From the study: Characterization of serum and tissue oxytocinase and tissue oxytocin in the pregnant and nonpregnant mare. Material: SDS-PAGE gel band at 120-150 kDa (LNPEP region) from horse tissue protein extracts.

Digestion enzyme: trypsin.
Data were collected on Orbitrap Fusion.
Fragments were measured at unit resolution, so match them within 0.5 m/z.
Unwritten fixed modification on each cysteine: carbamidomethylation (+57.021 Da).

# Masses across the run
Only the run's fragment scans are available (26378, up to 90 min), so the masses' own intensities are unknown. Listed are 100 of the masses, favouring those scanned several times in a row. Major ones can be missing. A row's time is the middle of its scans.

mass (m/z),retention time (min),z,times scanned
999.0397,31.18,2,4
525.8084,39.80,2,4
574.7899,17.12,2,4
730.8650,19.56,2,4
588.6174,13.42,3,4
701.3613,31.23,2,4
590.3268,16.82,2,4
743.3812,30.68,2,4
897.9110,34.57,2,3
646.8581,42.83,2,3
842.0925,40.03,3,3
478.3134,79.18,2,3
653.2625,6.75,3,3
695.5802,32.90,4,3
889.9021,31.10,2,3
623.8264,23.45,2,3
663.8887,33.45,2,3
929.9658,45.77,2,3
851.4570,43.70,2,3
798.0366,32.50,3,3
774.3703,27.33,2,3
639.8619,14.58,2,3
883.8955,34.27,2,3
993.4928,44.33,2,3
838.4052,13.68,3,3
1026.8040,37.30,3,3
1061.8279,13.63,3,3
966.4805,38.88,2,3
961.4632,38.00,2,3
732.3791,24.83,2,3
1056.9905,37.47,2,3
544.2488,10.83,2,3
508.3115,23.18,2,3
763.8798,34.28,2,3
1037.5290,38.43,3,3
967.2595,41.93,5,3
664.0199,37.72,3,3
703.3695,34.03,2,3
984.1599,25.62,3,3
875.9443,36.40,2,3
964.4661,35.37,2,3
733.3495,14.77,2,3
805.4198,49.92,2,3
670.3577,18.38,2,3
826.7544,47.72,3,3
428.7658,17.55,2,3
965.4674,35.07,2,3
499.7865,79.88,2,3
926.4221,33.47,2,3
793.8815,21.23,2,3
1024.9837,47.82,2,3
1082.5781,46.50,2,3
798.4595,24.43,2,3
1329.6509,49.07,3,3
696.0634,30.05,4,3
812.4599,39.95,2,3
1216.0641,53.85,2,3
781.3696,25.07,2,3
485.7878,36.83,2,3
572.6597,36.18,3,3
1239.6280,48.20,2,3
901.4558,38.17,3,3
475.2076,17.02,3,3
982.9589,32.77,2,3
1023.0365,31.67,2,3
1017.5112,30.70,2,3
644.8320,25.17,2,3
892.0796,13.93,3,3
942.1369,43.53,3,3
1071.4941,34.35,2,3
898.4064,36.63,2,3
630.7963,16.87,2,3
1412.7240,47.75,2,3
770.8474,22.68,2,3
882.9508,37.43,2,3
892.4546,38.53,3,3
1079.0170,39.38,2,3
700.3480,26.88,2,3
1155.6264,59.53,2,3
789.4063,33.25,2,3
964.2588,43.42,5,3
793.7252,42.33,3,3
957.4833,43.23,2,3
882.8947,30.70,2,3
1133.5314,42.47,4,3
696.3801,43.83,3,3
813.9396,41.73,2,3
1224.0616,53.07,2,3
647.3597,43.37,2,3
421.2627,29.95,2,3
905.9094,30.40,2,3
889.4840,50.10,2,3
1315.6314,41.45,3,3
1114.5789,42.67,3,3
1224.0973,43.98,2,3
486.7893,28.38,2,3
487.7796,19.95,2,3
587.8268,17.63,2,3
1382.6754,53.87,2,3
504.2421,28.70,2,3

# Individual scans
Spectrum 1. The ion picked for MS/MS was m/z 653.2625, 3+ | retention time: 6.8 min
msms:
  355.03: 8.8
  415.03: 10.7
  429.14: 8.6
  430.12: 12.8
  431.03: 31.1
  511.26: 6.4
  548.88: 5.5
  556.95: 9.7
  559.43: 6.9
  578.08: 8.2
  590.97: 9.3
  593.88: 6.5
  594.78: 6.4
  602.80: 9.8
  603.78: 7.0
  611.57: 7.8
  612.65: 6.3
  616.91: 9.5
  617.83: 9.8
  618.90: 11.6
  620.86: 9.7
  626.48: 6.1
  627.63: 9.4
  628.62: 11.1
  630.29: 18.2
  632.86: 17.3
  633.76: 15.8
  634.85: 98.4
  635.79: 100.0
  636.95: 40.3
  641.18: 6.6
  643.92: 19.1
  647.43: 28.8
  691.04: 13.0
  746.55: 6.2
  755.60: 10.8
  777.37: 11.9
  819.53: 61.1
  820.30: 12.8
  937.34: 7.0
Match: CCGAEDKEACFAEEGPK
Estimated confidence: 99%
Alternatives: nothing close
Labelled peaks: 430.12 = y4, 559.43 = y5, 630.29 = y6, 777.37 = y7, 937.34 = y8, 691.04 = y12++, 755.60 = y13++, 819.53 = y15++, 578.08 = b5, 511.26 = b9++, 746.55 = y13-H2O++, 431.03 = b4-H2O, 647.43 = p-H2O+++

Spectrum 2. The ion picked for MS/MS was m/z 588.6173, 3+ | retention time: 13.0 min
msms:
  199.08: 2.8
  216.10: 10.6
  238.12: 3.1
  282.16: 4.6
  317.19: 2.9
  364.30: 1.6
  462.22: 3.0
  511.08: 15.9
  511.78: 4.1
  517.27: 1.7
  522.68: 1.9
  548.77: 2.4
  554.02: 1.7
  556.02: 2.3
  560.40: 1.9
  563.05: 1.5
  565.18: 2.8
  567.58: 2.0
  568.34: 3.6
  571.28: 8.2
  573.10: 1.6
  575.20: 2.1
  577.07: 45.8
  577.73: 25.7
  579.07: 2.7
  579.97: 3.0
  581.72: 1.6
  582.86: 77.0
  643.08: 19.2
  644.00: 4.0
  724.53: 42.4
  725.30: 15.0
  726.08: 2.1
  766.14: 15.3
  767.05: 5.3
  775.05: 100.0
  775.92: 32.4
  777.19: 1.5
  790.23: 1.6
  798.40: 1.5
Match: SQTYICNVAHPASSTK
Estimated confidence: 90%
Alternatives: nothing close
Labelled peaks: 798.40 = y8, 643.08 = y12++, 724.53 = y13++, 775.05 = y14++, 216.10 = b2, 766.14 = y14-H2O++, 199.08 = b2-NH3, 462.22 = b4-H2O, 575.20 = b5-H2O, 511.08 = y14-H2O+++ or b9-NH3++, 577.73 = y11-NH3++ or y11-H2O++, 582.86 = p-H2O+++

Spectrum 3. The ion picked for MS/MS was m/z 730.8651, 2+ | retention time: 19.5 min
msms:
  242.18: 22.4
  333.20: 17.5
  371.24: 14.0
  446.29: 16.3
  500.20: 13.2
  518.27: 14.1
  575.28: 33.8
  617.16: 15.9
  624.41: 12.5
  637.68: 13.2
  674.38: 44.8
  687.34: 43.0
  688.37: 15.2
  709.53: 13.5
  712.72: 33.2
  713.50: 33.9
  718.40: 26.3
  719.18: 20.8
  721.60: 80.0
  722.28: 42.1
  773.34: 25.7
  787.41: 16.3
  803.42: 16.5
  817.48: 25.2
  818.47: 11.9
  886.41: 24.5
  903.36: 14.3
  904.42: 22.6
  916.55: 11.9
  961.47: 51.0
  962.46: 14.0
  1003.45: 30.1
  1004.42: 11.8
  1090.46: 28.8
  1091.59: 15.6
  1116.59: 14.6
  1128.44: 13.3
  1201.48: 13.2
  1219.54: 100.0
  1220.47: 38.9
Match: IQEEGTEVELTGR
Estimated confidence: 99%
Alternatives: nothing close
Labelled peaks: 333.20 = y3, 446.29 = y4, 575.28 = y5, 674.38 = y6, 803.42 = y7, 904.42 = y8, 961.47 = y9, 1090.46 = y10, 1219.54 = y11, 242.18 = b2, 371.24 = b3, 500.20 = b4, 787.41 = b7, 886.41 = b8, 1128.44 = b10, 721.60 = p-H2O++, 962.46 = y9 isotope, 1091.59 = y10 isotope, 1220.47 = y11 isotope

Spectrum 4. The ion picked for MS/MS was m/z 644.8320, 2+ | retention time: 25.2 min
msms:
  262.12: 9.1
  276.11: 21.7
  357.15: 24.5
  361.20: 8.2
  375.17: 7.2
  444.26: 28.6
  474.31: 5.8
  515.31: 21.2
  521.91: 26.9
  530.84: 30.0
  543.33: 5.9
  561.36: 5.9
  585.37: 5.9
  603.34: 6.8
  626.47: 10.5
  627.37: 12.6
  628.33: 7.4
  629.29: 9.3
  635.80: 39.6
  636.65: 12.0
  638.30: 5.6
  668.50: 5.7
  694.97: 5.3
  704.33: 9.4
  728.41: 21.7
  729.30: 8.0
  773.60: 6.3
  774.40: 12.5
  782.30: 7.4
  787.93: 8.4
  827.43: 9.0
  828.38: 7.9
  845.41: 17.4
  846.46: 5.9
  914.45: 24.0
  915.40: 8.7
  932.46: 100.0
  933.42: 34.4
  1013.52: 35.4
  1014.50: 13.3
Match: LDQPMTEIVSR
Estimated confidence: 99%
Alternatives: nothing close
Labelled peaks: 262.12 = y2, 361.20 = y3, 474.31 = y4, 603.34 = y5, 704.33 = y6, 932.46 = y8, 530.84 = y9++, 357.15 = b3, 914.45 = y8-H2O, 521.91 = y9-H2O++, 635.80 = p-H2O++, 933.42 = y8 isotope

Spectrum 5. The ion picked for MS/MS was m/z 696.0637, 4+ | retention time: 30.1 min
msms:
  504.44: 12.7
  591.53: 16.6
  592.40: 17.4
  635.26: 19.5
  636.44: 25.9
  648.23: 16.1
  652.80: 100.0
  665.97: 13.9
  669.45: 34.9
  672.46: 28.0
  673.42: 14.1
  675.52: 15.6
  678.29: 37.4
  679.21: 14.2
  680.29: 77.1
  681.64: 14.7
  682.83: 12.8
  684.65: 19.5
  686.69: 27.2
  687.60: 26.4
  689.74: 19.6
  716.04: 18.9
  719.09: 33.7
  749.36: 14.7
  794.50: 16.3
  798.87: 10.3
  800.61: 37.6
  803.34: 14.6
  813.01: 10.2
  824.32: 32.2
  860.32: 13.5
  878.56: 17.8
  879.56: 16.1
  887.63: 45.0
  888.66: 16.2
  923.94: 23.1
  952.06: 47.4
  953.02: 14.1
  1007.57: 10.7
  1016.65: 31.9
Match: SSHFEQAIKEGEDM(ox)ITEEHFGSEK
Estimated confidence: 90%
Alternatives: nothing close
Labelled peaks: 813.01 = y14++, 824.32 = y21+++, 672.46 = b12++, 803.34 = b14++, 794.50 = b14-H2O++

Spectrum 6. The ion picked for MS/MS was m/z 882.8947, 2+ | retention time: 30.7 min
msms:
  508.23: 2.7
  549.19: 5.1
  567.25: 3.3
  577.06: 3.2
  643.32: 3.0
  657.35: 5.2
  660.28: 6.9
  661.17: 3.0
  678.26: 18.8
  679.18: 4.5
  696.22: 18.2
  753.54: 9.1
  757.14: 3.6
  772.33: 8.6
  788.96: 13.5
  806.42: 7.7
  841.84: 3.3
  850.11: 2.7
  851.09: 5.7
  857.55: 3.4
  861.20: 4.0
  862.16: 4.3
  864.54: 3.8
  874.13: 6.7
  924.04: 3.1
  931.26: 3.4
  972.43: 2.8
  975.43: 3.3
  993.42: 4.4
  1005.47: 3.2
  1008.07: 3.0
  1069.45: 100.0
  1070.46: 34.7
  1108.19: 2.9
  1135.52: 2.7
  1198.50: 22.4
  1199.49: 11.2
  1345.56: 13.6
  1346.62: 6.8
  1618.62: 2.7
Match: TSACFEPSLDYM(ox)VTK
Estimated confidence: 99%
Alternatives: nothing close
Labelled peaks: 657.35 = y5, 772.33 = y6, 972.43 = y8, 1069.45 = y9, 1198.50 = y10, 1345.56 = y11, 753.54 = y12++, 788.96 = y13++, 567.25 = b5, 696.22 = b6, 993.42 = b9, 1618.62 = b14, 549.19 = b5-H2O, 678.26 = b6-H2O, 975.43 = b9-H2O, 1070.46 = y9 isotope, 1199.49 = y10 isotope, 1346.62 = y11 isotope

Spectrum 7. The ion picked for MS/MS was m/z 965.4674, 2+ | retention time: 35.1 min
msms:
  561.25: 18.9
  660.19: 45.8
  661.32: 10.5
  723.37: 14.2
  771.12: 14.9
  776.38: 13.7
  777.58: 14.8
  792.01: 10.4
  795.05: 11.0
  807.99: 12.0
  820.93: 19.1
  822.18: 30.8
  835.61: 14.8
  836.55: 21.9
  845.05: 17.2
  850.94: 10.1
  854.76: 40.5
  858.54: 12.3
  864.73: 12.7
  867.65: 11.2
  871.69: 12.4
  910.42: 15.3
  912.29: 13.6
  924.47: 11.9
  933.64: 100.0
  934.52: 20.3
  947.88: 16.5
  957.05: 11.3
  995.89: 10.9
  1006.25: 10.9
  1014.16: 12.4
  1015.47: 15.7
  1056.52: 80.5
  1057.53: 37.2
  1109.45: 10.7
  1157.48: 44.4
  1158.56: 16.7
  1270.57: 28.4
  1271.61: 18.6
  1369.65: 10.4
Match: (ac)-M(ox)ENQVLTPHVYWAQR
Estimated confidence: 90%
Alternatives: nothing close
Labelled peaks: 723.37 = y5, 822.18 = y6, 1056.52 = y8, 1157.48 = y9, 1270.57 = y10, 1369.65 = y11, 561.25 = b4, 660.19 = b5, 661.32 = b5 isotope, 1057.53 = y8 isotope, 1158.56 = y9 isotope, 1271.61 = y10 isotope

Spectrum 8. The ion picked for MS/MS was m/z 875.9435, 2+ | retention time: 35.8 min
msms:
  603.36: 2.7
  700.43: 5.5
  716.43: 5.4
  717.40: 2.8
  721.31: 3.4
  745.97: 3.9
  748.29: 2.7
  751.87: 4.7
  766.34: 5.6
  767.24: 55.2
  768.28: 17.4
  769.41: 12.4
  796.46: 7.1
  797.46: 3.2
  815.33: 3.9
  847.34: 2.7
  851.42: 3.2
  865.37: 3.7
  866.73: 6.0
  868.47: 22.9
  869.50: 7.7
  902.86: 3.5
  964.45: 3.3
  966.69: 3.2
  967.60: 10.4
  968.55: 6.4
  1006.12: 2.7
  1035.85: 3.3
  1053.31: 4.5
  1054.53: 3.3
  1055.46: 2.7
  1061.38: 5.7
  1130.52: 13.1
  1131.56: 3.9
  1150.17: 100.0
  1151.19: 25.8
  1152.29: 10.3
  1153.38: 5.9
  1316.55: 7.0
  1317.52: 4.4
Match: TFSVWYVPEVTGTHK
Estimated confidence: 90%
Alternatives: nothing close
Labelled peaks: 868.47 = y8, 967.60 = y9, 1130.52 = y10, 1316.55 = y11, 751.87 = y13++, 851.42 = y8-NH3, 603.36 = b5-H2O, 766.34 = b6-H2O, 865.37 = b7-H2O, 869.50 = y8 isotope, 968.55 = y9 isotope, 1131.56 = y10 isotope, 1317.52 = y11 isotope

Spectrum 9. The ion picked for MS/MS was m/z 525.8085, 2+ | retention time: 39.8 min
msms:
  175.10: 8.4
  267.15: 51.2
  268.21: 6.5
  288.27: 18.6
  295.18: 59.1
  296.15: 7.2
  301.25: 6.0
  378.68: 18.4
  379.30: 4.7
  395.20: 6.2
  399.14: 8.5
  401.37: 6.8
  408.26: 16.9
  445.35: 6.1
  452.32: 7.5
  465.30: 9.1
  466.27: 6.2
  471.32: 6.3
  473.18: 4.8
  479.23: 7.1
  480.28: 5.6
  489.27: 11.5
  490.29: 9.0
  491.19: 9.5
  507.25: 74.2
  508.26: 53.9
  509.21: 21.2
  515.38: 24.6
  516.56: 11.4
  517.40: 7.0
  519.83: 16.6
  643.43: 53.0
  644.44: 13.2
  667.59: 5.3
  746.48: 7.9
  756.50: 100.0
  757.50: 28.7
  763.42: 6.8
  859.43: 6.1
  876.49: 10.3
Match: FFIQNILR
Estimated confidence: 99%
Alternatives: nothing close
Labelled peaks: 175.10 = y1, 288.27 = y2, 401.37 = y3, 515.38 = y4, 643.43 = y5, 756.50 = y6, 378.68 = y6++, 452.32 = y7++, 295.18 = b2, 408.26 = b3, 763.42 = b6, 876.49 = b7, 746.48 = b6-NH3, 859.43 = b7-NH3, 267.15 = a2, 516.56 = y4 isotope, 644.44 = y5 isotope, 757.50 = y6 isotope

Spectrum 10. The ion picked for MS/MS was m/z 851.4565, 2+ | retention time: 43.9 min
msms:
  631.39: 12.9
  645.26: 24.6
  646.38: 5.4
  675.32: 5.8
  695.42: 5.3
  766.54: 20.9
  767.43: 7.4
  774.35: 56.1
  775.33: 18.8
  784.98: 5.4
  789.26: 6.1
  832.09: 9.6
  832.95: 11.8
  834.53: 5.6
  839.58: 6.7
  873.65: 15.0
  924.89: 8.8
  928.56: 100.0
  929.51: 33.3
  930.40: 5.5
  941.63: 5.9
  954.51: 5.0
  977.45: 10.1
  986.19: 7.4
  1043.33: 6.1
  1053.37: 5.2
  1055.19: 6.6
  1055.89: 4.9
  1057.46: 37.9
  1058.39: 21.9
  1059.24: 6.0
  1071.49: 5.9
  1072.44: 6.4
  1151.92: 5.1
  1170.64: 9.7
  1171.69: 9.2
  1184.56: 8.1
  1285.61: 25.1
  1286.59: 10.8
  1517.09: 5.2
Match: AVFVDLEPTVIDEVR
Estimated confidence: 99%
Alternatives: nothing close
Labelled peaks: 631.39 = y5, 928.56 = y8, 1057.46 = y9, 1170.64 = y10, 1285.61 = y11, 766.54 = y13++, 645.26 = b6, 774.35 = b7, 1071.49 = b10, 1184.56 = b11, 954.51 = b9-H2O, 1053.37 = b10-H2O, 646.38 = b6 isotope, 775.33 = b7 isotope, 929.51 = y8 isotope, 1058.39 = y9 isotope, 1286.59 = y11 isotope

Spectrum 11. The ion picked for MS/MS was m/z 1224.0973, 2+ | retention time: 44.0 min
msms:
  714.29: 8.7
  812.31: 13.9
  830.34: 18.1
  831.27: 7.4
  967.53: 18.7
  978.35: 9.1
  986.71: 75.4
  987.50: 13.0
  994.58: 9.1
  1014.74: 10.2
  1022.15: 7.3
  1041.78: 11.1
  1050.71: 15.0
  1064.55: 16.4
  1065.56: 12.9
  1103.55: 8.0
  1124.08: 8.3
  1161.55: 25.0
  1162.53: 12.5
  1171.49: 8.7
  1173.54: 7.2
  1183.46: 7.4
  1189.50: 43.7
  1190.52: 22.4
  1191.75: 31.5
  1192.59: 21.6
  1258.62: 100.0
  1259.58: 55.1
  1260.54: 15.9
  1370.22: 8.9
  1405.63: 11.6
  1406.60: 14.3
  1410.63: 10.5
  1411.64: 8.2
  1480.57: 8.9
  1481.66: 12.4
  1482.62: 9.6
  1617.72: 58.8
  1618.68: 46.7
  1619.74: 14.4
Match: EAFQPQEPDFPPPPPDLEQLR
Estimated confidence: 90%
Alternatives: nothing close
Labelled peaks: 967.53 = y8, 1064.55 = y9, 1161.55 = y10, 1258.62 = y11, 1405.63 = y12, 1617.72 = y14, 986.71 = y17++, 1050.71 = y18++, 1124.08 = y19++, 830.34 = b7, 1189.50 = b10, 1480.57 = b13, 812.31 = b7-H2O, 1171.49 = b10-H2O, 831.27 = b7 isotope, 1065.56 = y9 isotope, 1162.53 = y10 isotope, 1190.52 = b10 isotope, 1259.58 = y11 isotope, 1618.68 = y14 isotope

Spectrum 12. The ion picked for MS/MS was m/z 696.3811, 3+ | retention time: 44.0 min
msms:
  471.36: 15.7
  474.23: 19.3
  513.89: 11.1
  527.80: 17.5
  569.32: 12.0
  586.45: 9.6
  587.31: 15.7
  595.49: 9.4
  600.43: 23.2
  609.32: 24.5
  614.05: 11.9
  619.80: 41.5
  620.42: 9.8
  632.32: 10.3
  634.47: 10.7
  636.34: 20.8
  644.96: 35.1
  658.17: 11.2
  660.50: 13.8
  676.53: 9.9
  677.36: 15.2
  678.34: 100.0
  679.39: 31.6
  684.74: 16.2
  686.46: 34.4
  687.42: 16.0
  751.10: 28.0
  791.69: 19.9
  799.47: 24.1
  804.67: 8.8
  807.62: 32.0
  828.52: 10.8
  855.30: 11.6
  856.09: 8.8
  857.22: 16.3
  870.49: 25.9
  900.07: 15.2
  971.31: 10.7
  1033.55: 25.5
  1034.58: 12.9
Match: DDFKGLQHLYALVLVNNK
Estimated confidence: 99%
Alternatives: nothing close
Labelled peaks: 474.23 = y4, 587.31 = y5, 686.46 = y6, 799.47 = y7, 870.49 = y8, 1033.55 = y9, 791.69 = y14++, 619.80 = y16+++, 527.80 = b9++, 609.32 = b10++, 644.96 = b11++, 751.10 = b13++, 807.62 = b14++, 857.22 = b15++, 971.31 = b17++, 569.32 = y5-H2O, 600.43 = b10-H2O++, 471.36 = b8++ or y12+++, 687.42 = y6 isotope, 1034.58 = y9 isotope

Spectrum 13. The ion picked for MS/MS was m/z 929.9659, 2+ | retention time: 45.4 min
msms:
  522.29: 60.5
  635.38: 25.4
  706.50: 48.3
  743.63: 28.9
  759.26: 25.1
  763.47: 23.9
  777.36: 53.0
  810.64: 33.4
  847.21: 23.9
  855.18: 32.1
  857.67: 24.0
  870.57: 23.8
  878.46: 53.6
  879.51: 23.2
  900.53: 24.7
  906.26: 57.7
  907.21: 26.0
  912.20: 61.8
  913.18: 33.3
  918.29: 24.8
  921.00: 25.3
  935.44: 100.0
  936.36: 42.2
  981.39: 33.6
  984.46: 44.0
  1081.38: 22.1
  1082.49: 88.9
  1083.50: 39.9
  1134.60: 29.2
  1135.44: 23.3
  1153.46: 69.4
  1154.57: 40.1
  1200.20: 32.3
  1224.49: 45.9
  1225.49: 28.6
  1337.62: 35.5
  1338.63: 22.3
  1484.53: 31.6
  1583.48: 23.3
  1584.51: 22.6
Match: AYSEALAAFGN(deam)GALFVEK
Estimated confidence: 95%
Alternatives: nothing close
Labelled peaks: 522.29 = y4, 706.50 = y6, 763.47 = y7, 878.46 = y8, 935.44 = y9, 1082.49 = y10, 1337.62 = y13, 777.36 = b8, 981.39 = b10, 1484.53 = b15, 759.26 = b8-H2O, 635.38 = y5 or b6, 1153.46 = y11 or b12, 1224.49 = y12 or b13, 921.00 = p-H2O++, 879.51 = y8 isotope, 936.36 = y9 isotope, 1083.50 = y10 isotope, 1338.63 = y13 isotope

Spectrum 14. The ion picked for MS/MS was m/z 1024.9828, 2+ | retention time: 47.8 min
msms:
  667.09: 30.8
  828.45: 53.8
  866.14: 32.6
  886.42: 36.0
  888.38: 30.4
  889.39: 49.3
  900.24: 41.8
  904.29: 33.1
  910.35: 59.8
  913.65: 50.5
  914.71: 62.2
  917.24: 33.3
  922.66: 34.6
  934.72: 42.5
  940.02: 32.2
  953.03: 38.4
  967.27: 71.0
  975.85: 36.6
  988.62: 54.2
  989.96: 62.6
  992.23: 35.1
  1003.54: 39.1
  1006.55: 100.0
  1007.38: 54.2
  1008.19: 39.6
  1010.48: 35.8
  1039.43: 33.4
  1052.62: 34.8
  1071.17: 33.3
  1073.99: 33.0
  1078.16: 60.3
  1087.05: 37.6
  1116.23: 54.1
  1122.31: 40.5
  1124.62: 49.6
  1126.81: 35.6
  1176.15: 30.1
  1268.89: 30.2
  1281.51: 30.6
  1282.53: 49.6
Match: TYYIGAVELEWDYSPSR
Estimated confidence: 60%
Alternatives: nothing close
Labelled peaks: 910.35 = y7, 1039.43 = y8, 1281.51 = y10, 1010.48 = b9

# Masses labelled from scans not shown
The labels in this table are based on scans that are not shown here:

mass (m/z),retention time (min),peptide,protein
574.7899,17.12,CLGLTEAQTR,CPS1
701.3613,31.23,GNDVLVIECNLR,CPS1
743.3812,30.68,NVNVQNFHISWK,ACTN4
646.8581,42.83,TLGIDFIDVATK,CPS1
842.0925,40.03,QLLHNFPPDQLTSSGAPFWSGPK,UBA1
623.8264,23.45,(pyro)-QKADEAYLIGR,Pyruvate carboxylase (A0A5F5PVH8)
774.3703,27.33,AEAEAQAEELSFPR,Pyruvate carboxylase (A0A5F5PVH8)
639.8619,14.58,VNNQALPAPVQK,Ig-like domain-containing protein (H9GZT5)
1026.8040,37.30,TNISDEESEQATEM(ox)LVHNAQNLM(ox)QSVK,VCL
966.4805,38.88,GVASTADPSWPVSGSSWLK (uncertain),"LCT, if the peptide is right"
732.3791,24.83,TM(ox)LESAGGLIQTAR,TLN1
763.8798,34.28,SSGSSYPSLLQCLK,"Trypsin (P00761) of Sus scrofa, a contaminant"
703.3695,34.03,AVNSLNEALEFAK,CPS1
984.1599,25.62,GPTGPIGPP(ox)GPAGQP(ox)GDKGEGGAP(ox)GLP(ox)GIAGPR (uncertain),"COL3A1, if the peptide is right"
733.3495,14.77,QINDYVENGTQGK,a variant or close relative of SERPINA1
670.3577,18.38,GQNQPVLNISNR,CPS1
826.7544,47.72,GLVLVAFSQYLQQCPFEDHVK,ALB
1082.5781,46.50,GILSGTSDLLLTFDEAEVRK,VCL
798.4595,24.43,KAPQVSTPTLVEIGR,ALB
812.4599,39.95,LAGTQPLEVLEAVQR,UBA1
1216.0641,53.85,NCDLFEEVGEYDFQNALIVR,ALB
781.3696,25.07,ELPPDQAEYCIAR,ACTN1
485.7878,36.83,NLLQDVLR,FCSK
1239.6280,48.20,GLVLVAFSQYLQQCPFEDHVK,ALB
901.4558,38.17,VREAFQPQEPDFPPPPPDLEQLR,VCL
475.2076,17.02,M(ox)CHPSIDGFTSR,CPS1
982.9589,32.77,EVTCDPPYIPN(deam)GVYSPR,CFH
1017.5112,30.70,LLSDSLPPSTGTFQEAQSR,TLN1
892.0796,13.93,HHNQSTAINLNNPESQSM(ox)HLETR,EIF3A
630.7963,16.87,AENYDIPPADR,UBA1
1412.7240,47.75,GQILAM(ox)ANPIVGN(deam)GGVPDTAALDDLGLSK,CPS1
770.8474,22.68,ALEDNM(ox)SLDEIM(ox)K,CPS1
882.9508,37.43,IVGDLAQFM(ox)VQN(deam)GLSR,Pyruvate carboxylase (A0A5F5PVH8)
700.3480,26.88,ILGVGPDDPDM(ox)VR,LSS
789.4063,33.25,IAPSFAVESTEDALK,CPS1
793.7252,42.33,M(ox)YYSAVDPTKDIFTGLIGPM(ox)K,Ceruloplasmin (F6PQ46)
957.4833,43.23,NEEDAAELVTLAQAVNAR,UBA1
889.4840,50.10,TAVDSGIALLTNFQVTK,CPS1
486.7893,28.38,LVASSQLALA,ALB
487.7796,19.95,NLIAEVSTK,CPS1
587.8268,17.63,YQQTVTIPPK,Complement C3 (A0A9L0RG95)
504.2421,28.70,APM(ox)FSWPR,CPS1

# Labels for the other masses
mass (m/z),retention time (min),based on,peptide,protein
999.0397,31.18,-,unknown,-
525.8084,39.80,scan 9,FFIQNILR,IARS1
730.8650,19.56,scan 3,IQEEGTEVELTGR,A2M
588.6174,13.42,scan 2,SQTYICNVAHPASSTK,Ig-like domain-containing protein (H9GZT5)
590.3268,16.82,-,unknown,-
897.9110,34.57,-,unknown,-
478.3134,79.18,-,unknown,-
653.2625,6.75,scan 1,CCGAEDKEACFAEEGPK,a variant or close relative of ALB
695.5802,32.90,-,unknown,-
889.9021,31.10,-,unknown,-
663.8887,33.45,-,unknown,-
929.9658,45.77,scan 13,AYSEALAAFGN(deam)GALFVEK,Pyruvate carboxylase (A0A5F5PVH8)
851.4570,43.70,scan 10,AVFVDLEPTVIDEVR,TUBA1A
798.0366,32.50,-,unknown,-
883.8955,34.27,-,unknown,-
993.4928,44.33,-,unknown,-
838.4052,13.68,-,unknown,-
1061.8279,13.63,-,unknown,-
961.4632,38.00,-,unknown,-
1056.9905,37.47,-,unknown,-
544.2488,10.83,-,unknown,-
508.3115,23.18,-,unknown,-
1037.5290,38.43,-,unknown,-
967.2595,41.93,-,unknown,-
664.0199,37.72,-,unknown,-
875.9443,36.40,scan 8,TFSVWYVPEVTGTHK,FLNA
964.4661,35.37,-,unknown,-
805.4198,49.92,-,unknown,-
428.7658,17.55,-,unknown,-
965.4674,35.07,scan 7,(ac)-M(ox)ENQVLTPHVYWAQR,HACD3
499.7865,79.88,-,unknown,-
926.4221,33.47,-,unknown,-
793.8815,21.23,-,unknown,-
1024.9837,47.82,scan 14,TYYIGAVELEWDYSPSR (uncertain),"Ceruloplasmin (F6PQ46), if the peptide is right"
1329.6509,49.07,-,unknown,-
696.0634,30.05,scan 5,SSHFEQAIKEGEDM(ox)ITEEHFGSEK,SPTBN1
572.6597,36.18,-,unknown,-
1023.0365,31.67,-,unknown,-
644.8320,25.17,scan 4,LDQPMTEIVSR,UBA1
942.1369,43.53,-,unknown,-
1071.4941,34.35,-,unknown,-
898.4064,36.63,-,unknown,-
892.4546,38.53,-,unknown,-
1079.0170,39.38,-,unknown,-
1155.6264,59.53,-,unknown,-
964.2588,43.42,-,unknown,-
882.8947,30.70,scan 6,TSACFEPSLDYM(ox)VTK,CPS1
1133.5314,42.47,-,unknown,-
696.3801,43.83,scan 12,DDFKGLQHLYALVLVNNK,BGN
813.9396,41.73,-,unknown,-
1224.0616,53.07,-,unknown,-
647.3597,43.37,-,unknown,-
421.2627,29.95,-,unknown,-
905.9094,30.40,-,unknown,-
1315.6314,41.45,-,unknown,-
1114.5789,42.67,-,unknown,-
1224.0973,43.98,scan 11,EAFQPQEPDFPPPPPDLEQLR,VCL
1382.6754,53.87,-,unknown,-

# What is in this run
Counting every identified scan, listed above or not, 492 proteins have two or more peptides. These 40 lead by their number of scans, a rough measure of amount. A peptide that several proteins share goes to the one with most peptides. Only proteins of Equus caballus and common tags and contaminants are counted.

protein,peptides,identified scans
"Carbamoyl-phosphate synthase [ammonia], mitochondrial (CPS1, A0A5F5PLR6)",86,287
"Spectrin alpha chain, non-erythrocytic 1 (SPTAN1, A0A3Q2GZL9)",128,198
"Filamin A (FLNA, F7BH02)",100,173
"Albumin (ALB, P35747)",46,171
"Vinculin (VCL, A0A9L0RX02)",69,143
"Complement C3 (C3, A0A9L0RG95)",83,124
"Talin 1 (TLN1, A0A9L0T6A2)",68,111
"Alpha-2-macroglobulin (A2M, F6RI47)",60,106
"Ceruloplasmin (CP, F6PQ46)",45,99
aldehyde oxidase (M1ZMP4),58,98
"Pyruvate carboxylase (PC, A0A5F5PVH8)",47,80
"Trypsin (P00761, Sus scrofa), a common contaminant",5,79
"F-actin cross-linking protein (ACTN1, A0A5F5PNM3)",44,76
"Clathrin heavy chain (CLTC, A0A3Q2GYQ4)",50,72
"Collagen alpha-1(XIV) chain (COL14A1, A0A9L0RD15)",50,71
"Ras GTPase-activating-like protein IQGAP1 (IQGAP1, A0A9L0TPB9)",47,65
"AHNAK nucleoprotein (AHNAK, A0A3Q2HJF2)",54,63
"Ubiquitin-like modifier-activating enzyme 1 (UBA1, A0A9L0SGW6)",37,63
"Spectrin beta chain (SPTBN1, F6UM00)",46,57
"ATP-citrate synthase (ACLY, A0A3Q2HPV4)",37,54
"Sodium/potassium-transporting ATPase subunit alpha-1 (ATP1A1, P18907)",32,54
"Neutral alpha-glucosidase AB (GANAB, F7C4H8)",34,52
"Hypoxia up-regulated protein 1 (HYOU1, A0A9L0R567)",31,50
"Myosin-11 (MYH11, A0A5F5PQB1)",39,49
"IQ motif containing GTPase activating protein 2 (IQGAP2, A0A9L0S7X8)",41,45
"Leucine-rich PPR motif-containing protein, mitochondrial (LRPPRC, A0A9L0T6V8)",38,44
"Complement factor H (CFH, F7E3H8)",30,44
"Collagen alpha-3(VI) chain (COL6A3, A0A5F5PTP6)",42,42
"Serotransferrin (TF, P27425)",31,41
"Collagen type I alpha 1 chain (COL1A1, A0A9L0RB71)",21,40
"C-1-tetrahydrofolate synthase, cytoplasmic (MTHFD1, A0A9L0SVF2)",30,38
"Aminopeptidase (LOC111767504, A0A3Q2KXH2)",30,37
"Endoplasmin (HSP90B1, A0A9L0T291)",25,37
"Actin, cytoplasmic 1 (ACTB, P60708)",22,37
"Myosin-9 (MYH9, F6X485)",31,35
"Inter-alpha-trypsin inhibitor heavy chain H1 (ITIH1, A0A9L0S1S1)",27,35
"F-actin cross-linking protein (ACTN4, A0A3Q2I5S8)",22,35
"Xanthine dehydrogenase/oxidase (LOC100054601, A0A3Q2H3V8)",32,34
"Staphylococcal nuclease domain-containing protein (SND1, F6PZ47)",30,34
"Vigilin (HDLBP, A0A3Q2LNE8)",27,34